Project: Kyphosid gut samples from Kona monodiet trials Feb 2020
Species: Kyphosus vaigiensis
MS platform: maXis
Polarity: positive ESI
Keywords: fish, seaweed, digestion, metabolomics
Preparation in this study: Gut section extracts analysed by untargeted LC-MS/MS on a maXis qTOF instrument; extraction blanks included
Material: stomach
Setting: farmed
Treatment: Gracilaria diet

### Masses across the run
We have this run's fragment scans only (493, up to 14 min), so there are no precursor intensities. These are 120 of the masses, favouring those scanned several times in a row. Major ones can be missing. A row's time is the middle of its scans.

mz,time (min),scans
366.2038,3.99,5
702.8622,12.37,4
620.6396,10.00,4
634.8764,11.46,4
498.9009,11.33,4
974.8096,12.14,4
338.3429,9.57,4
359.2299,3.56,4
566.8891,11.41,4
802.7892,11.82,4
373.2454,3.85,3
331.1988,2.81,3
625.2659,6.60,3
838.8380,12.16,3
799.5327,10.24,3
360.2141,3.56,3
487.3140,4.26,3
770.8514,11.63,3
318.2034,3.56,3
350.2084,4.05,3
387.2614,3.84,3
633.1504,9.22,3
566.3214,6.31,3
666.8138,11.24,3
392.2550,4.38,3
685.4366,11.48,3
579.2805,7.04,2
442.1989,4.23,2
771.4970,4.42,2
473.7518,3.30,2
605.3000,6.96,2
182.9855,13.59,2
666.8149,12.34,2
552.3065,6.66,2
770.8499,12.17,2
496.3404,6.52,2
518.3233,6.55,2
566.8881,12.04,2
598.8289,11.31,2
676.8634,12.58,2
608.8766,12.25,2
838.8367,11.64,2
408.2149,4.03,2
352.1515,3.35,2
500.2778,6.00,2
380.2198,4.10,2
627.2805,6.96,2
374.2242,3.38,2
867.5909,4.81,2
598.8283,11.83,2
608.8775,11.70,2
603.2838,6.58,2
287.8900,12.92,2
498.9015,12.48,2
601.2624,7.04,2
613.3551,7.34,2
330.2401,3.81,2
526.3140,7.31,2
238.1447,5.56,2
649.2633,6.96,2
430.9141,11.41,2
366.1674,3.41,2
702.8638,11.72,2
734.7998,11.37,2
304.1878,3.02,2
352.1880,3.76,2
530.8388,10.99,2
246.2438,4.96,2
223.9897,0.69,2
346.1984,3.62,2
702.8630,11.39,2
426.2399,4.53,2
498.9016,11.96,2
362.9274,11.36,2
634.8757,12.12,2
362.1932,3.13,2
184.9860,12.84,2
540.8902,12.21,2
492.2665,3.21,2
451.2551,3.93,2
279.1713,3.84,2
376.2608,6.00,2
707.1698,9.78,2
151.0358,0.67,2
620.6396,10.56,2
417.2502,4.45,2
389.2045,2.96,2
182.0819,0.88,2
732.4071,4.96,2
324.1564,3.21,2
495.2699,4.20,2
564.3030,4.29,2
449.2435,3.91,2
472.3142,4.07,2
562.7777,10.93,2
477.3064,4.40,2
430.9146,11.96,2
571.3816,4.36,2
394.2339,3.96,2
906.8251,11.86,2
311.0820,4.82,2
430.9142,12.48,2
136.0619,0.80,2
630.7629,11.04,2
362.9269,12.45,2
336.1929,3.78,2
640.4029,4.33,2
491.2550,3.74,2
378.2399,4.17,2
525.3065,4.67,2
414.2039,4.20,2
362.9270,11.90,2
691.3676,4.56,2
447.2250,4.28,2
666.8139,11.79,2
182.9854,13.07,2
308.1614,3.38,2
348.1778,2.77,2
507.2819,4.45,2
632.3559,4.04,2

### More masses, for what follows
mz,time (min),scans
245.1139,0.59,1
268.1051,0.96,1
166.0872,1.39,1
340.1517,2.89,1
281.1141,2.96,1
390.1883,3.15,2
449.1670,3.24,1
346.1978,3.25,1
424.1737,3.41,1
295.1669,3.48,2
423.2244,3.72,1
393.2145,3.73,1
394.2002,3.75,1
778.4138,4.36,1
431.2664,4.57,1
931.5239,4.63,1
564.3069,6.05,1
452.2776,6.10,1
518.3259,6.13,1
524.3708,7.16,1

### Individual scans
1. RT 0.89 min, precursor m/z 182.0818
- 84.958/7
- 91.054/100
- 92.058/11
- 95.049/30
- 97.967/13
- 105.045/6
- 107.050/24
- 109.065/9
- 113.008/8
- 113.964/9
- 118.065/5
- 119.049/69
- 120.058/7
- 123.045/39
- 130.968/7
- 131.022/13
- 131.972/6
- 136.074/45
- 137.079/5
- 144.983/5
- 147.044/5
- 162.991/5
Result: Formula C9H11NO3, ion [M+H]+. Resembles Tyrosine (NC(Cc1ccc(O)cc1)C(=O)O) but not peak for peak; possibly an isomer. The isomer 3-Hydroxyphenylalanine (NC(Cc1cccc(O)c1)C(=O)O) fits about as well. Belongs to Organic acids and derivatives / Carboxylic acids and derivatives.
Peak assignments: 136.074 = C8H10NO+ (loss of CH2O2); 123.045 = C7H7O2+ (loss of C2H5NO); 119.049 = C8H7O+ (loss of CH5NO2); 107.050 = C7H7O+ (loss of C2H5NO2); 95.049 = C6H7O+ (loss of C3H5NO2); 91.054 = C7H7+ (loss of C2H5NO3)

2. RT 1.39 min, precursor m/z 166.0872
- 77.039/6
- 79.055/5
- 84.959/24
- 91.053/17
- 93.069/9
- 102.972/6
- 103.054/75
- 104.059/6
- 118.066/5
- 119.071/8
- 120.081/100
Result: C9H11NO2, seen as [M+H]+. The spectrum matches Phenylalanine, NC(Cc1ccccc1)C(=O)O (MSI level 2).
Peak assignments: 103.054 = C8H7+ (loss of CH5NO2); 91.053 = C7H7+ benzyl/tropylium; 79.055 = C6H7+ (piece *c1ccccc1)

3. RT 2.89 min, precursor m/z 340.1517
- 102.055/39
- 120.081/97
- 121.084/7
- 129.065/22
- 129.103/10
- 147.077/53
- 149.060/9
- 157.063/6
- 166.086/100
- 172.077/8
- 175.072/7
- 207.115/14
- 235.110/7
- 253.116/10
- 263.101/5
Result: [M+H]+ of C15H21N3O6; a weak lead is Ser-Ser-Phe, NC(CO)C(=O)NC(CO)C(=O)NC(Cc1ccccc1)C(=O)O or something close to it. Estimated probability 0.58. Class: Polypeptides.
Peak assignments: 263.101 = C13H15N2O4+ (loss of C2H7NO2); 253.116 = C12H17N2O4+ (loss of C3H5NO2); 175.072 = C6H11N2O4+; 172.077 = C11H10NO+; 166.086 = C9H12NO2+; 149.060 = C9H9O2+; 147.077 = C5H11N2O3+; 129.103 = C6H13N2O+; 129.065 = C5H9N2O2+; 102.055 = C4H8NO2+

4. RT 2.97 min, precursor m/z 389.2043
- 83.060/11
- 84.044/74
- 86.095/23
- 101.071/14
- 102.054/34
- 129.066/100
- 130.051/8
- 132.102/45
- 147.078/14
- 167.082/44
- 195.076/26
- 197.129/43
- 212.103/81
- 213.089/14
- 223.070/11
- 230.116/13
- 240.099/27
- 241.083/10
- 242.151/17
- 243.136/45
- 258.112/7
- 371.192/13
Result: [M+H]+ of C16H28N4O7; a weak lead is Glu-Gln-Leu, CC(C)CC(NC(=O)C(CCC(N)=O)NC(=O)C(N)CCC(=O)O)C(=O)O or something close to it. Estimated probability 0.51.
Structure candidates for C16H28N4O7 [M+H]+, most likely first: 0.24 Glu-Gln-Leu, CC(C)CC(NC(=O)C(CCC(N)=O)NC(=O)C(N)CCC(=O)O)C(=O)O; 0.06 Glu-Gln-Ile, CCC(C)C(NC(=O)C(CCC(N)=O)NC(=O)C(N)CCC(=O)O)C(=O)O; 0.03 Gln-Glu-Leu, CC(C)CC(NC(=O)C(CCC(=O)O)NC(=O)C(N)CCC(N)=O)C(=O)O; 0.67 something else
Peak assignments: 371.192 = C16H27N4O6+ (loss of H2O); 258.112 = C15H16NO3+; 243.136 = C14H17N3O+•; 241.083 = C13H11N3O2+•; 213.089 = C12H11N3O+•; 212.103 = C9H14N3O3+; 197.129 = C10H17N2O2+; 195.076 = C9H11N2O3+; 167.082 = C8H11N2O2+; 132.102 = C6H14NO2+; 129.066 = C5H9N2O2+; 102.054 = C4H8NO2+; 101.071 = C4H9N2O+; 84.044 = C4H6NO+; 83.060 = C4H7N2+

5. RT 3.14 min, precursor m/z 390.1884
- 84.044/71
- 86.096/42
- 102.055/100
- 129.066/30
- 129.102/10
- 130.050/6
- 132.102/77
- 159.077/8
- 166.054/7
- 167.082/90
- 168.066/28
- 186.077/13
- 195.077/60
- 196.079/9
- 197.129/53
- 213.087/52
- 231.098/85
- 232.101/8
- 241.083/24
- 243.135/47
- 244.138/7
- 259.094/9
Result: [M+H]+ of C16H27N3O8; a weak lead is Glu-Glu-Ile, CCC(C)C(NC(=O)C(CCC(=O)O)NC(=O)C(N)CCC(=O)O)C(=O)O or something close to it. Estimated probability 0.52.
Peak assignments: 243.135 = C11H19N2O4+; 241.083 = C13H11N3O2+•; 231.098 = C9H15N2O5+; 213.087 = C9H13N2O4+; 197.129 = C10H17N2O2+; 195.077 = C9H11N2O3+; 186.077 = C8H12NO4+; 168.066 = C8H10NO3+; 167.082 = C8H11N2O2+; 159.077 = C6H11N2O3+; 132.102 = C6H14NO2+; 130.050 = C5H8NO3+; 129.102 = C6H13N2O+; 129.066 = C5H9N2O2+; 102.055 = C4H8NO2+; 86.096 = C5H12N+; 84.044 = C4H6NO+

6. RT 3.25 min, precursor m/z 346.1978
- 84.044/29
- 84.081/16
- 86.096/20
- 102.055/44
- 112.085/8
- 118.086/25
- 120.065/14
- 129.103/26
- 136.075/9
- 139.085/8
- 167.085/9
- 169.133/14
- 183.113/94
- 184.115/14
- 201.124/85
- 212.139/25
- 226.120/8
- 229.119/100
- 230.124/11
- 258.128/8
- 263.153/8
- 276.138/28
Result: [M+H]+ of C15H27N3O6; a weak lead is Glu-Val-Val, CC(C)C(NC(=O)C(NC(=O)C(N)CCC(=O)O)C(C)C)C(=O)O or something close to it. Estimated probability 0.50.
Structure candidates for C15H27N3O6 [M+H]+, most likely first: 0.37 Glu-Val-Val, CC(C)C(NC(=O)C(NC(=O)C(N)CCC(=O)O)C(C)C)C(=O)O; 0.63 something else
Peak assignments: 229.119 = C10H17N2O4+; 212.139 = C10H18N3O2+; 201.124 = C9H17N2O3+; 183.113 = C9H15N2O2+; 169.133 = C9H17N2O+; 167.085 = C13H11+; 136.075 = C8H10NO+; 129.103 = C6H13N2O+; 118.086 = C5H12NO2+; 102.055 = C4H8NO2+; 86.096 = C5H12N+; 84.081 = C5H10N+; 84.044 = C4H6NO+

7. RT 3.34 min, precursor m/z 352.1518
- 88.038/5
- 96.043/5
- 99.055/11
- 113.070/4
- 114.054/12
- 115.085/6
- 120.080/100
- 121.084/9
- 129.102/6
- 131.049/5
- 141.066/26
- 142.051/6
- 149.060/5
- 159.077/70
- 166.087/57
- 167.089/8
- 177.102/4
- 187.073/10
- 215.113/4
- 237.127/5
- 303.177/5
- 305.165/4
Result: [M+H]+ of C16H21N3O6; probably Asp-Ala-Phe, CC(NC(=O)C(N)CC(=O)O)C(=O)NC(Cc1ccccc1)C(=O)O or a near isomer. Estimated probability 0.74.
Peak assignments: 187.073 = C10H9N3O+•; 177.102 = C10H13N2O+; 166.087 = C9H12NO2+; 159.077 = C6H11N2O3+; 149.060 = C9H9O2+; 142.051 = C6H8NO3+; 141.066 = C6H9N2O2+; 131.049 = C9H7O+; 129.102 = C6H13N2O+; 114.054 = C5H8NO2+; 113.070 = C5H9N2O+; 99.055 = C4H7N2O+; 96.043 = C5H6NO+; 88.038 = C3H6NO2+

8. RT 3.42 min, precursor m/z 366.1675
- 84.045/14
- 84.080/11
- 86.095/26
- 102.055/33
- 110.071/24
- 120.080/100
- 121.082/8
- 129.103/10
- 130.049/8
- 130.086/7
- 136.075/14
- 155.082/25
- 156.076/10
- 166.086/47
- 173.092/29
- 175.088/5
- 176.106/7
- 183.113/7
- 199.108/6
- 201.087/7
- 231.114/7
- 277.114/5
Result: [M+H]+ of C17H23N3O6; a weak lead is Glu-Ala-Phe, CC(NC(=O)C(N)CCC(=O)O)C(=O)NC(Cc1ccccc1)C(=O)O or something close to it. Estimated probability 0.60.
Peak assignments: 231.114 = C13H15N2O2+; 201.087 = C8H13N2O4+; 199.108 = C9H15N2O3+; 183.113 = C9H15N2O2+; 173.092 = C7H13N2O3+; 166.086 = C9H12NO2+; 156.076 = C6H10N3O2+; 155.082 = C7H11N2O2+; 136.075 = C8H10NO+; 130.086 = C6H12NO2+; 130.049 = C5H8NO3+; 129.103 = C6H13N2O+; 110.071 = C5H8N3+; 102.055 = C4H8NO2+; 86.095 = C5H12N+; 84.080 = C5H10N+; 84.045 = C4H6NO+

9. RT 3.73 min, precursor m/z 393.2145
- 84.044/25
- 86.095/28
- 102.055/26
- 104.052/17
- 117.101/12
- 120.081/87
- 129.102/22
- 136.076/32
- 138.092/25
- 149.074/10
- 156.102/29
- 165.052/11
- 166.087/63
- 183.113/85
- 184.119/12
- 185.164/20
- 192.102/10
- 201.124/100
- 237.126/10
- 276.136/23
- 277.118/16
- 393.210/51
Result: [M+H]+ of C19H28N4O5; a weak lead is Val-Gln-Phe, CC(C)C(N)C(=O)NC(CCC(N)=O)C(=O)NC(Cc1ccccc1)C(=O)O or something close to it. Estimated probability 0.52.
Structure candidates for C19H28N4O5 [M+H]+, most likely first: 0.40 Val-Gln-Phe, CC(C)C(N)C(=O)NC(CCC(N)=O)C(=O)NC(Cc1ccccc1)C(=O)O; 0.04 Gln-Val-Phe, CC(C)C(NC(=O)C(N)CCC(N)=O)C(=O)NC(Cc1ccccc1)C(=O)O; 0.56 something else
Peak assignments: 393.210 = precursor; 277.118 = C14H17N2O4+; 237.126 = C17H17O+; 201.124 = C9H17N2O3+; 192.102 = C11H14NO2+; 185.164 = C10H21N2O+; 183.113 = C9H15N2O2+; 166.087 = C9H12NO2+; 165.052 = C7H7N3O2+•; 156.102 = C8H14NO2+; 138.092 = C8H12NO+; 136.076 = C8H10NO+; 129.102 = C6H13N2O+; 117.101 = C5H13N2O+; 102.055 = C4H8NO2+; 86.095 = C5H12N+; 84.044 = C4H6NO+

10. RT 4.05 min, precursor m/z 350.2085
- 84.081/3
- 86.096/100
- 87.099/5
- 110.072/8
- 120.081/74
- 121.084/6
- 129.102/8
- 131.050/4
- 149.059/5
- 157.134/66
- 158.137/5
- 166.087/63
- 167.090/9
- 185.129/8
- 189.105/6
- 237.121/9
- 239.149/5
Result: [M+H]+ of C18H27N3O4; probably Ile-Ala-Phe, CCC(C)C(N)C(=O)NC(C)C(=O)NC(Cc1ccccc1)C(=O)O or a near isomer. Estimated probability 0.71. Class: Polypeptides.
Peak assignments: 185.129 = C9H17N2O2+; 157.134 = C8H17N2O+; 149.059 = C9H9O2+; 129.102 = C6H13N2O+; 110.072 = C5H8N3+; 86.096 = C5H12N+

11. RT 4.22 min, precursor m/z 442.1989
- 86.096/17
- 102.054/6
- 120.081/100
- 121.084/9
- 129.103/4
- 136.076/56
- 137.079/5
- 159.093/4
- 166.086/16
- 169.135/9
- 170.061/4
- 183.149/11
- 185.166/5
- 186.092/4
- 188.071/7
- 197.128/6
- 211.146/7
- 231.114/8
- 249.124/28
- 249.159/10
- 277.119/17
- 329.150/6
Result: [M+H]+ of C23H27N3O6; a weak lead is Glu-Phe-Phe, NC(CCC(=O)O)C(=O)NC(Cc1ccccc1)C(=O)NC(Cc1ccccc1)C(=O)O or something close to it. Estimated probability 0.52.
Structure candidates for C23H27N3O6 [M+H]+, most likely first: 0.09 Glu-Phe-Phe, NC(CCC(=O)O)C(=O)NC(Cc1ccccc1)C(=O)NC(Cc1ccccc1)C(=O)O; 0.05 Phe-Glu-Phe, NC(Cc1ccccc1)C(=O)NC(CCC(=O)O)C(=O)NC(Cc1ccccc1)C(=O)O; 0.86 something else
Peak assignments: 329.150 = C18H21N2O4+; 277.119 = C14H17N2O4+; 249.159 = C14H21N2O2+; 249.124 = C13H17N2O3+; 231.114 = C13H15N2O2+; 197.128 = C10H17N2O2+; 188.071 = C11H10NO2+; 186.092 = C12H12NO+; 185.166 = C10H21N2O+; 183.149 = C10H19N2O+; 166.086 = C9H12NO2+; 136.076 = C8H10NO+; 86.096 = C5H12N+

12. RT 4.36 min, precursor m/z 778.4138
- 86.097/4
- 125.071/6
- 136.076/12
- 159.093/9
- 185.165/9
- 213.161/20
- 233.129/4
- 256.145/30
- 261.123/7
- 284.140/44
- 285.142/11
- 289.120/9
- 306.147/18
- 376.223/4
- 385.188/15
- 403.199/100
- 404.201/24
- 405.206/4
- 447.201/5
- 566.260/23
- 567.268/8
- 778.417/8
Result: [M+H]+ of C40H55N7O9; a weak lead is CCC(C)C(N)C(=O)NC(C(=O)NC(Cc1ccc(O)cc1)C(=O)N1CCCC1C(=O)NC(Cc1c[nH]c2ccccc12)C(=O)NC(C(=O)O)C(C)O)C(C)C or something close to it. Estimated probability 0.52. Class: Polypeptides.
Structure candidates for C40H55N7O9 [M+H]+, most likely first: 0.23 CCC(C)C(N)C(=O)NC(C(=O)NC(Cc1ccc(O)cc1)C(=O)N1CCCC1C(=O)NC(Cc1c[nH]c2ccccc12)C(=O)NC(C(=O)O)C(C)O)C(C)C; 0.77 something else
Peak assignments: 778.417 = precursor; 567.268 = C31H39N2O8+; 284.140 = C16H18N3O2+; 261.123 = C14H17N2O3+; 256.145 = C15H18N3O+; 233.129 = C13H17N2O2+; 213.161 = C11H21N2O2+; 185.165 = C10H21N2O+; 136.076 = C8H10NO+; 125.071 = C6H9N2O+; 86.097 = C5H12N+

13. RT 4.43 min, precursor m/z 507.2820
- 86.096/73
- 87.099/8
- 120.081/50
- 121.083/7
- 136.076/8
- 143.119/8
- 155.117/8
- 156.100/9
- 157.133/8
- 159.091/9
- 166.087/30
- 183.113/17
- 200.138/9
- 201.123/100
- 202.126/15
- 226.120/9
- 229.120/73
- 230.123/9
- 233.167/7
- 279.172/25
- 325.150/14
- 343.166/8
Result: [M+H]+ of C25H38N4O7; a weak lead is CC(C)CC(NC(=O)C(NC(=O)C(N)CCC(=O)O)C(C)C)C(=O)NC(Cc1ccccc1)C(=O)O or something close to it. Estimated probability 0.52.
Peak assignments: 343.166 = C19H23N2O4+; 325.150 = C14H21N4O5+; 229.120 = C13H15N3O+•; 201.123 = C9H17N2O3+; 200.138 = C9H18N3O2+; 183.113 = C9H15N2O2+; 166.087 = C9H12NO2+; 159.091 = C10H11N2+; 157.133 = C8H17N2O+; 155.117 = C8H15N2O+; 136.076 = C8H10NO+; 86.096 = C5H12N+

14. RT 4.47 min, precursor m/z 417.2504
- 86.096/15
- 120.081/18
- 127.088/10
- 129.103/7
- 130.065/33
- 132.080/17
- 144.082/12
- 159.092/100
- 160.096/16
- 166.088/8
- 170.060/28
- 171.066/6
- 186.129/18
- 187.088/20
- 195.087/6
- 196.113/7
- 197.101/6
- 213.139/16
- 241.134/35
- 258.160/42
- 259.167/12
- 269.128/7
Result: [M+H]+ of C22H32N4O4; a weak lead is CCC(C)C(NC(=O)C(NC(=O)C(N)Cc1c[nH]c2ccccc12)C(C)C)C(=O)O or something close to it. Estimated probability 0.52.
Structure candidates for C22H32N4O4 [M+H]+, most likely first: 0.37 CCC(C)C(NC(=O)C(NC(=O)C(N)Cc1c[nH]c2ccccc12)C(C)C)C(=O)O; 0.17 CC(C)CC(NC(=O)C(NC(=O)C(N)Cc1c[nH]c2ccccc12)C(C)C)C(=O)O; 0.46 something else
Peak assignments: 269.128 = C16H17N2O2+; 258.160 = C15H20N3O+; 241.134 = C15H17N2O+; 213.139 = C14H17N2+; 196.113 = C14H14N+; 195.087 = C8H11N4O2+; 170.060 = C11H8NO+; 159.092 = C10H11N2+; 132.080 = C9H10N+; 130.065 = C9H8N+; 129.103 = C6H13N2O+; 86.096 = C5H12N+

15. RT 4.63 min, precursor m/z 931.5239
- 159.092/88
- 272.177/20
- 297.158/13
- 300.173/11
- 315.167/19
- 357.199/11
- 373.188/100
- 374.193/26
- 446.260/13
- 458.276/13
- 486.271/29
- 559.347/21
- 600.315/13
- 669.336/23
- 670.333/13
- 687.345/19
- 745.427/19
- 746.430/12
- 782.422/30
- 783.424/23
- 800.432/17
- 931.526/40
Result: [M+H]+ of C44H70N10O12; a weak lead is CC(C)CC(NC(=O)C(CC(C)C)NC(=O)C(CO)NC(=O)CNC(=O)CNC(=O)C(CC(C)C)NC(=O)C(Cc1c[nH]c2ccccc12)NC(=O)C(NC(=O)C(N)CO)C(C)C)C(=O)O or something close to it. Estimated probability 0.50. Class: Polypeptides.
Peak assignments: 931.526 = precursor; 159.092 = C10H11N2+

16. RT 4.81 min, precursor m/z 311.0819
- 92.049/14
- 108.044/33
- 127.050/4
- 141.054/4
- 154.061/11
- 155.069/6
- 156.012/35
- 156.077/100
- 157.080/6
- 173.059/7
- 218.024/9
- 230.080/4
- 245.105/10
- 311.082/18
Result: Likely Sulfadimethoxine, COc1cc(NS(=O)(=O)c2ccc(N)cc2)nc(OC)n1 (C12H14N4O4S, [M+H]+). Estimated probability 0.79. Class: Benzene and substituted derivatives.
Structure candidates for C12H14N4O4S [M+H]+, most likely first: 0.79 Sulfadimethoxine, COc1cc(NS(=O)(=O)c2ccc(N)cc2)nc(OC)n1; 0.09 sulphamoprine, COc1cc(OC)nc(NS(=O)(=O)c2ccc(N)cc2)n1; 0.05 Sulfadoxine, COc1ncnc(NS(=O)(=O)c2ccc(N)cc2)c1OC; 0.07 something else
Peak assignments: 311.082 = precursor; 245.105 = C12H13N4O2+ (loss of H2O2S); 218.024 = C6H8N3O4S+ (piece *S(=O)(=O)Nc1cc(OC)nc(OC)n1); 156.077 = C6H10N3O2+ (piece *Nc1cc(OC)nc(OC)n1); 156.012 = C6H6NO2S+ (piece *S(=O)(=O)c1ccc(N)cc1); 154.061 = C6H8N3O2+ (piece *Nc1cc(OC)nc(OC)n1); 108.044 = C6H6NO+; 92.049 = C6H6N+ (piece *c1ccc(N)cc1)

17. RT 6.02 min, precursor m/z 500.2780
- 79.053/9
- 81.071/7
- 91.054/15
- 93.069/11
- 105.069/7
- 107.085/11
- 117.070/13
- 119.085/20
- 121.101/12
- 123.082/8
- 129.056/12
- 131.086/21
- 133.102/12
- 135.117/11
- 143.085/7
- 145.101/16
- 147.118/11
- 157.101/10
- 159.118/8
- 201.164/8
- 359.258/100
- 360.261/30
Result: Level 3: LPE 20:5 | C25H42NO7P | [M+H]+.
Peak assignments: 359.258 = C23H35O3+; 201.164 = C15H21+; 157.101 = C12H13+; 145.101 = C11H13+; 143.085 = C11H11+; 135.117 = C10H15+; 133.102 = C10H13+; 131.086 = C10H11+; 121.101 = C9H13+; 119.085 = C9H11+; 117.070 = C9H9+; 107.085 = C8H11+; 105.069 = C8H9+; 93.069 = C7H9+; 91.054 = C7H7+; 81.071 = C6H9+; 79.053 = C6H7+

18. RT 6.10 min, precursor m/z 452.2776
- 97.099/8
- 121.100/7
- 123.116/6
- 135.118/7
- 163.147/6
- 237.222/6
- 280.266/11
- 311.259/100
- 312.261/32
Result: lysophosphatidylethanolamine; LPE 16:1; C21H42NO7P; [M+H]+.
Peak assignments: 311.259 = C19H35O3+; 237.222 = C16H29O+; 163.147 = C12H19+; 123.116 = C9H15+

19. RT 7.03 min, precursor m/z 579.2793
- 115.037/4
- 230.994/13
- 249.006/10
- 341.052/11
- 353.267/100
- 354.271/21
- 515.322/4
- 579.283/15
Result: Probably SQMG 16:0, C25H48O11S, as [M+Na]+. Estimated probability 0.75.
Peak assignments: 579.283 = precursor; 249.006 = C8H9O7S+

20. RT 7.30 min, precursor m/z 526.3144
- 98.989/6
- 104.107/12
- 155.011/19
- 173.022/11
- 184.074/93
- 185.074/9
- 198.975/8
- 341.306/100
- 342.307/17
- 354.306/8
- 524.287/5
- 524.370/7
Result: Tentatively the lipid LPS 18:0 (C24H48NO9P, [M+H]+). Estimated probability 0.57.
Peak assignments: 341.306 = C21H41O3+; 184.074 = C5H15NO4P+; 173.022 = C3H10O6P+; 155.011 = C3H8O5P+; 104.107 = C5H14NO+

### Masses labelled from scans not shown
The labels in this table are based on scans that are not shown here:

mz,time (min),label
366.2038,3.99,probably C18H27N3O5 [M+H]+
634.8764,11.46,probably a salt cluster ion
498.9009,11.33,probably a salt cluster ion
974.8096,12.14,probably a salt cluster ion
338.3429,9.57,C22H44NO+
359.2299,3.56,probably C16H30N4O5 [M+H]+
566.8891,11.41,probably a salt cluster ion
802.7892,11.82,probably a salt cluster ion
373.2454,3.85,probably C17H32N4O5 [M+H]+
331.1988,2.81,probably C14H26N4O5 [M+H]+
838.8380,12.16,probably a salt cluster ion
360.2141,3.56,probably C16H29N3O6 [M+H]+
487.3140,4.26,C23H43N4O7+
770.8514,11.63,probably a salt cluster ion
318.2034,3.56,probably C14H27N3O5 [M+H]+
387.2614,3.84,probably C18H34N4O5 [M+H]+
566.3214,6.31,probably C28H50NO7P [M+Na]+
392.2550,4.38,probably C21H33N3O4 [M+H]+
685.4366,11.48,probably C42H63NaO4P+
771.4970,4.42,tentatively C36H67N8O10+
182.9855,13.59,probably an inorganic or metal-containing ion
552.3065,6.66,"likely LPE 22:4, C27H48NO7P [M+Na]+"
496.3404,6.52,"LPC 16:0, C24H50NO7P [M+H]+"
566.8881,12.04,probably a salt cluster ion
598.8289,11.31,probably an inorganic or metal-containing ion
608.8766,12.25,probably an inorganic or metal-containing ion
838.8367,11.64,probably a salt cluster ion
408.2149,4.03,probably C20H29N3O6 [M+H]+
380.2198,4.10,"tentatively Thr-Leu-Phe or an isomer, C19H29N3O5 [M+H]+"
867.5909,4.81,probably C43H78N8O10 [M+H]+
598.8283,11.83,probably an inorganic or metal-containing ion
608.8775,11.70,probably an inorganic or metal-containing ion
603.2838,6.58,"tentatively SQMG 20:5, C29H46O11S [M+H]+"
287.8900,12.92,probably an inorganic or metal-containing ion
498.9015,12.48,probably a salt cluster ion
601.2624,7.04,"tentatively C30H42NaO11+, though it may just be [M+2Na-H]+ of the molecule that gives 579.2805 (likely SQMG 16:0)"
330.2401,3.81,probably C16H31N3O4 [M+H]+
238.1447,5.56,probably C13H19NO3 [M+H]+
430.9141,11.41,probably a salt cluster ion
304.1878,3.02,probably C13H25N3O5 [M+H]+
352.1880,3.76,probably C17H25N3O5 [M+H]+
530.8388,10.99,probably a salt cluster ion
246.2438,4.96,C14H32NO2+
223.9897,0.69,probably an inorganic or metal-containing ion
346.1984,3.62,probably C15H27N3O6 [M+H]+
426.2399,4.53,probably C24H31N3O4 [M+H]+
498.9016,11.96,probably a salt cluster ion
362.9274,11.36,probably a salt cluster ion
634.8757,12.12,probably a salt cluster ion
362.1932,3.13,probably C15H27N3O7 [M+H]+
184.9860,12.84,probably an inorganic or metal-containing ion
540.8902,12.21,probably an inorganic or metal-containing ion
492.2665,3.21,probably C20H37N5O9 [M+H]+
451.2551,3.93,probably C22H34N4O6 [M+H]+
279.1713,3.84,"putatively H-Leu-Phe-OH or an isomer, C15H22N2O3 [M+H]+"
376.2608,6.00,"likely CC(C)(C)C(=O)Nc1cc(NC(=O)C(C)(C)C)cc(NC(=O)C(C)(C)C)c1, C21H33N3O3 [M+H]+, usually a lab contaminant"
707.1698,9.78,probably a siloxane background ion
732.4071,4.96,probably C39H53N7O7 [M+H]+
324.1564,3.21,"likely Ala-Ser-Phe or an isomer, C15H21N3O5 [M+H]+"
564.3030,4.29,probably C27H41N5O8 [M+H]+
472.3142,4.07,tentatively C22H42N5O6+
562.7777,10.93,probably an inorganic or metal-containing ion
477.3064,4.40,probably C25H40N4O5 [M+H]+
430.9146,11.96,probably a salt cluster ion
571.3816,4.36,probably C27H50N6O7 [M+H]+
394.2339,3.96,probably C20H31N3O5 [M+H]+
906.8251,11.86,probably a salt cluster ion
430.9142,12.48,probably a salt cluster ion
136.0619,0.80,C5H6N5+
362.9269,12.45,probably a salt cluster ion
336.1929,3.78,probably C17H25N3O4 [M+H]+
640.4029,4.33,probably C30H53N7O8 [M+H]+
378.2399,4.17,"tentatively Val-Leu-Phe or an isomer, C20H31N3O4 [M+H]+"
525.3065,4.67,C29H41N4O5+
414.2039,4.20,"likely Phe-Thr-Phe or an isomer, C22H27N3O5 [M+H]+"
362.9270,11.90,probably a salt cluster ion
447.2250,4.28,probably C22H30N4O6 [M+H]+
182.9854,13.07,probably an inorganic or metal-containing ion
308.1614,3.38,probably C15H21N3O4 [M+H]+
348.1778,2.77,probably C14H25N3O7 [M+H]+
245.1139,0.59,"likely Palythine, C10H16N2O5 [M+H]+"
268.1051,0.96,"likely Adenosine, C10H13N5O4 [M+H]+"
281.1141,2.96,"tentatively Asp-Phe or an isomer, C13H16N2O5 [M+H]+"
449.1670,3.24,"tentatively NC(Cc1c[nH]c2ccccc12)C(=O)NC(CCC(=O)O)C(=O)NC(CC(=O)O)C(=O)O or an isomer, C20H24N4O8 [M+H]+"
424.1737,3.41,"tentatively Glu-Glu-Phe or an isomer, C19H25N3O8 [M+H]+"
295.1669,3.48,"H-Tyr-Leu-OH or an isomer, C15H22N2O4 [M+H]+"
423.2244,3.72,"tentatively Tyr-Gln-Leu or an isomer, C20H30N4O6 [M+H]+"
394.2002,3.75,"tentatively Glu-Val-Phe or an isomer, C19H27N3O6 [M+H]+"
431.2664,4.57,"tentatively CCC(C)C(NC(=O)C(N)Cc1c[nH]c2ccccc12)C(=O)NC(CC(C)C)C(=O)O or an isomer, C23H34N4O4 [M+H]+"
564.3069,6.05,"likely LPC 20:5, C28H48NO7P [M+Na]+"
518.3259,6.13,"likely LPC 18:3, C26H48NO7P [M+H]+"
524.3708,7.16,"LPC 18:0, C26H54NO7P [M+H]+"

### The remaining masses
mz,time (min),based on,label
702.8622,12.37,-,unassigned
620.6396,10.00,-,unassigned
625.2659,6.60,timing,probably [M+Na]+ of the molecule that gives 603.2838 (tentatively SQMG 20:5)
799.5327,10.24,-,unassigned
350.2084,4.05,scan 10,"likely Ile-Ala-Phe or an isomer, C18H27N3O4 [M+H]+"
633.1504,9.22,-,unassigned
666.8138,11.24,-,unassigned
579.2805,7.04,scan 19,"likely SQMG 16:0, C25H48O11S [M+Na]+"
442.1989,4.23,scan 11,"tentatively Glu-Phe-Phe or an isomer, C23H27N3O6 [M+H]+"
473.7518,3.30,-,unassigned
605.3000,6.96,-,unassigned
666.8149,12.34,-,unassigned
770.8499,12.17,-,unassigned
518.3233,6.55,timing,probably [M+Na]+ of the molecule that gives 496.3404 (LPC 16:0)
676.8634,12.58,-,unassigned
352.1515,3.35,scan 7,"likely Asp-Ala-Phe or an isomer, C16H21N3O6 [M+H]+"
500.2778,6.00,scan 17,"LPE 20:5, C25H42NO7P [M+H]+"
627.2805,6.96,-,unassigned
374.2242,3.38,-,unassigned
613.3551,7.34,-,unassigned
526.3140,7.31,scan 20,"tentatively LPS 18:0, C24H48NO9P [M+H]+"
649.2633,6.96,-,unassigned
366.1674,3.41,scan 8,"tentatively Glu-Ala-Phe or an isomer, C17H23N3O6 [M+H]+"
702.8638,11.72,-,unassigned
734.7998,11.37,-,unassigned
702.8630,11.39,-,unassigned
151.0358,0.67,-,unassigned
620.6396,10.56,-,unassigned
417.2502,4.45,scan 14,"tentatively CCC(C)C(NC(=O)C(NC(=O)C(N)Cc1c[nH]c2ccccc12)C(C)C)C(=O)O or an isomer, C22H32N4O4 [M+H]+"
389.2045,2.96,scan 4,"tentatively Glu-Gln-Leu or an isomer, C16H28N4O7 [M+H]+"
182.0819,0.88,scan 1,"tentatively Tyrosine or an isomer, C9H11NO3 [M+H]+"
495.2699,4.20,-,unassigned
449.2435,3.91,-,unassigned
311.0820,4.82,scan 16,"likely Sulfadimethoxine, C12H14N4O4S [M+H]+, often an added standard"
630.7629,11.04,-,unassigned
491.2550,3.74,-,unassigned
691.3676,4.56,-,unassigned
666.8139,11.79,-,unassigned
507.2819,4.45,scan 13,"tentatively CC(C)CC(NC(=O)C(NC(=O)C(N)CCC(=O)O)C(C)C)C(=O)NC(Cc1ccccc1)C(=O)O or an isomer, C25H38N4O7 [M+H]+"
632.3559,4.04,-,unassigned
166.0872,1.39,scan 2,"putatively Phenylalanine, C9H11NO2 [M+H]+"
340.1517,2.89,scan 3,"tentatively Ser-Ser-Phe or an isomer, C15H21N3O6 [M+H]+"
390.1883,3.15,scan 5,"tentatively Glu-Glu-Ile or an isomer, C16H27N3O8 [M+H]+"
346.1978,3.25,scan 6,"tentatively Glu-Val-Val or an isomer, C15H27N3O6 [M+H]+"
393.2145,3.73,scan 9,"tentatively Val-Gln-Phe or an isomer, C19H28N4O5 [M+H]+"
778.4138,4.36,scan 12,"tentatively CCC(C)C(N)C(=O)NC(C(=O)NC(Cc1ccc(O)cc1)C(=O)N1CCCC1C(=O)NC(Cc1c[nH]c2ccccc12)C(=O)NC(C(=O)O)C(C)O)C(C)C or an isomer, C40H55N7O9 [M+H]+"
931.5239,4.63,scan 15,"tentatively CC(C)CC(NC(=O)C(CC(C)C)NC(=O)C(CO)NC(=O)CNC(=O)CNC(=O)C(CC(C)C)NC(=O)C(Cc1c[nH]c2ccccc12)NC(=O)C(NC(=O)C(N)CO)C(C)C)C(=O)O or an isomer, C44H70N10O12 [M+H]+"
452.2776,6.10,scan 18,"LPE 16:1, C21H42NO7P [M+H]+"

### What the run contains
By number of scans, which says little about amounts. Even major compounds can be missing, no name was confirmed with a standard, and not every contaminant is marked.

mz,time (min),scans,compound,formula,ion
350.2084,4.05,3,likely Ile-Ala-Phe or an isomer,C18H27N3O4,[M+H]+
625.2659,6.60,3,tentatively SQMG 20:5,C29H46O11S,probably [M+Na]+
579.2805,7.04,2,likely SQMG 16:0,C25H48O11S,[M+Na]+
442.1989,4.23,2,tentatively Glu-Phe-Phe or an isomer,C23H27N3O6,[M+H]+
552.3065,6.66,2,likely LPE 22:4,C27H48NO7P,[M+Na]+
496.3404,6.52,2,LPC 16:0,C24H50NO7P,[M+H]+
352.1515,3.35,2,likely Asp-Ala-Phe or an isomer,C16H21N3O6,[M+H]+
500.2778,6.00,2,LPE 20:5,C25H42NO7P,[M+H]+
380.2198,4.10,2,tentatively Thr-Leu-Phe or an isomer,C19H29N3O5,[M+H]+
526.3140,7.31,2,tentatively LPS 18:0,C24H48NO9P,[M+H]+
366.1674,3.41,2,tentatively Glu-Ala-Phe or an isomer,C17H23N3O6,[M+H]+
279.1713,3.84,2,putatively H-Leu-Phe-OH or an isomer,C15H22N2O3,[M+H]+
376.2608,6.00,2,"likely CC(C)(C)C(=O)Nc1cc(NC(=O)C(C)(C)C)cc(NC(=O)C(C)(C)C)c1, usually a lab contaminant",C21H33N3O3,[M+H]+
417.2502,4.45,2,tentatively CCC(C)C(NC(=O)C(NC(=O)C(N)Cc1c[nH]c2ccccc12)C(C)C)C(=O)O or an isomer,C22H32N4O4,[M+H]+
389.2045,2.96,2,tentatively Glu-Gln-Leu or an isomer,C16H28N4O7,[M+H]+
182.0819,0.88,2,tentatively Tyrosine or an isomer,C9H11NO3,[M+H]+
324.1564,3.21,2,likely Ala-Ser-Phe or an isomer,C15H21N3O5,[M+H]+
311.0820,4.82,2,"likely Sulfadimethoxine, often an added standard",C12H14N4O4S,[M+H]+
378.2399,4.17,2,tentatively Val-Leu-Phe or an isomer,C20H31N3O4,[M+H]+
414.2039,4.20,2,likely Phe-Thr-Phe or an isomer,C22H27N3O5,[M+H]+
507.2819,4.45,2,tentatively CC(C)CC(NC(=O)C(NC(=O)C(N)CCC(=O)O)C(C)C)C(=O)NC(Cc1ccccc1)C(=O)O or an isomer,C25H38N4O7,[M+H]+
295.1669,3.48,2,H-Tyr-Leu-OH or an isomer,C15H22N2O4,[M+H]+
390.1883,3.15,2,tentatively Glu-Glu-Ile or an isomer,C16H27N3O8,[M+H]+
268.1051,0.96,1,likely Adenosine,C10H13N5O4,[M+H]+
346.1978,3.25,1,tentatively Glu-Val-Val or an isomer,C15H27N3O6,[M+H]+
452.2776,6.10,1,LPE 16:1,C21H42NO7P,[M+H]+
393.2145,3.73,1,tentatively Val-Gln-Phe or an isomer,C19H28N4O5,[M+H]+
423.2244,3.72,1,tentatively Tyr-Gln-Leu or an isomer,C20H30N4O6,[M+H]+
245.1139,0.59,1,likely Palythine,C10H16N2O5,[M+H]+
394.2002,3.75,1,tentatively Glu-Val-Phe or an isomer,C19H27N3O6,[M+H]+
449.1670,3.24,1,tentatively NC(Cc1c[nH]c2ccccc12)C(=O)NC(CCC(=O)O)C(=O)NC(CC(=O)O)C(=O)O or an isomer,C20H24N4O8,[M+H]+
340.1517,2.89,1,tentatively Ser-Ser-Phe or an isomer,C15H21N3O6,[M+H]+
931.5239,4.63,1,tentatively CC(C)CC(NC(=O)C(CC(C)C)NC(=O)C(CO)NC(=O)CNC(=O)CNC(=O)C(CC(C)C)NC(=O)C(Cc1c[nH]c2ccccc12)NC(=O)C(NC(=O)C(N)CO)C(C)C)C(=O)O or an isomer,C44H70N10O12,[M+H]+
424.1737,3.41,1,tentatively Glu-Glu-Phe or an isomer,C19H25N3O8,[M+H]+
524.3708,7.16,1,LPC 18:0,C26H54NO7P,[M+H]+
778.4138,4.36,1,tentatively CCC(C)C(N)C(=O)NC(C(=O)NC(Cc1ccc(O)cc1)C(=O)N1CCCC1C(=O)NC(Cc1c[nH]c2ccccc12)C(=O)NC(C(=O)O)C(C)O)C(C)C or an isomer,C40H55N7O9,[M+H]+
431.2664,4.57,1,tentatively CCC(C)C(NC(=O)C(N)Cc1c[nH]c2ccccc12)C(=O)NC(CC(C)C)C(=O)O or an isomer,C23H34N4O4,[M+H]+
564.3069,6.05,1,likely LPC 20:5,C28H48NO7P,[M+Na]+
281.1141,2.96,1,tentatively Asp-Phe or an isomer,C13H16N2O5,[M+H]+
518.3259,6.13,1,likely LPC 18:3,C26H48NO7P,[M+H]+
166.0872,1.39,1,putatively Phenylalanine,C9H11NO2,[M+H]+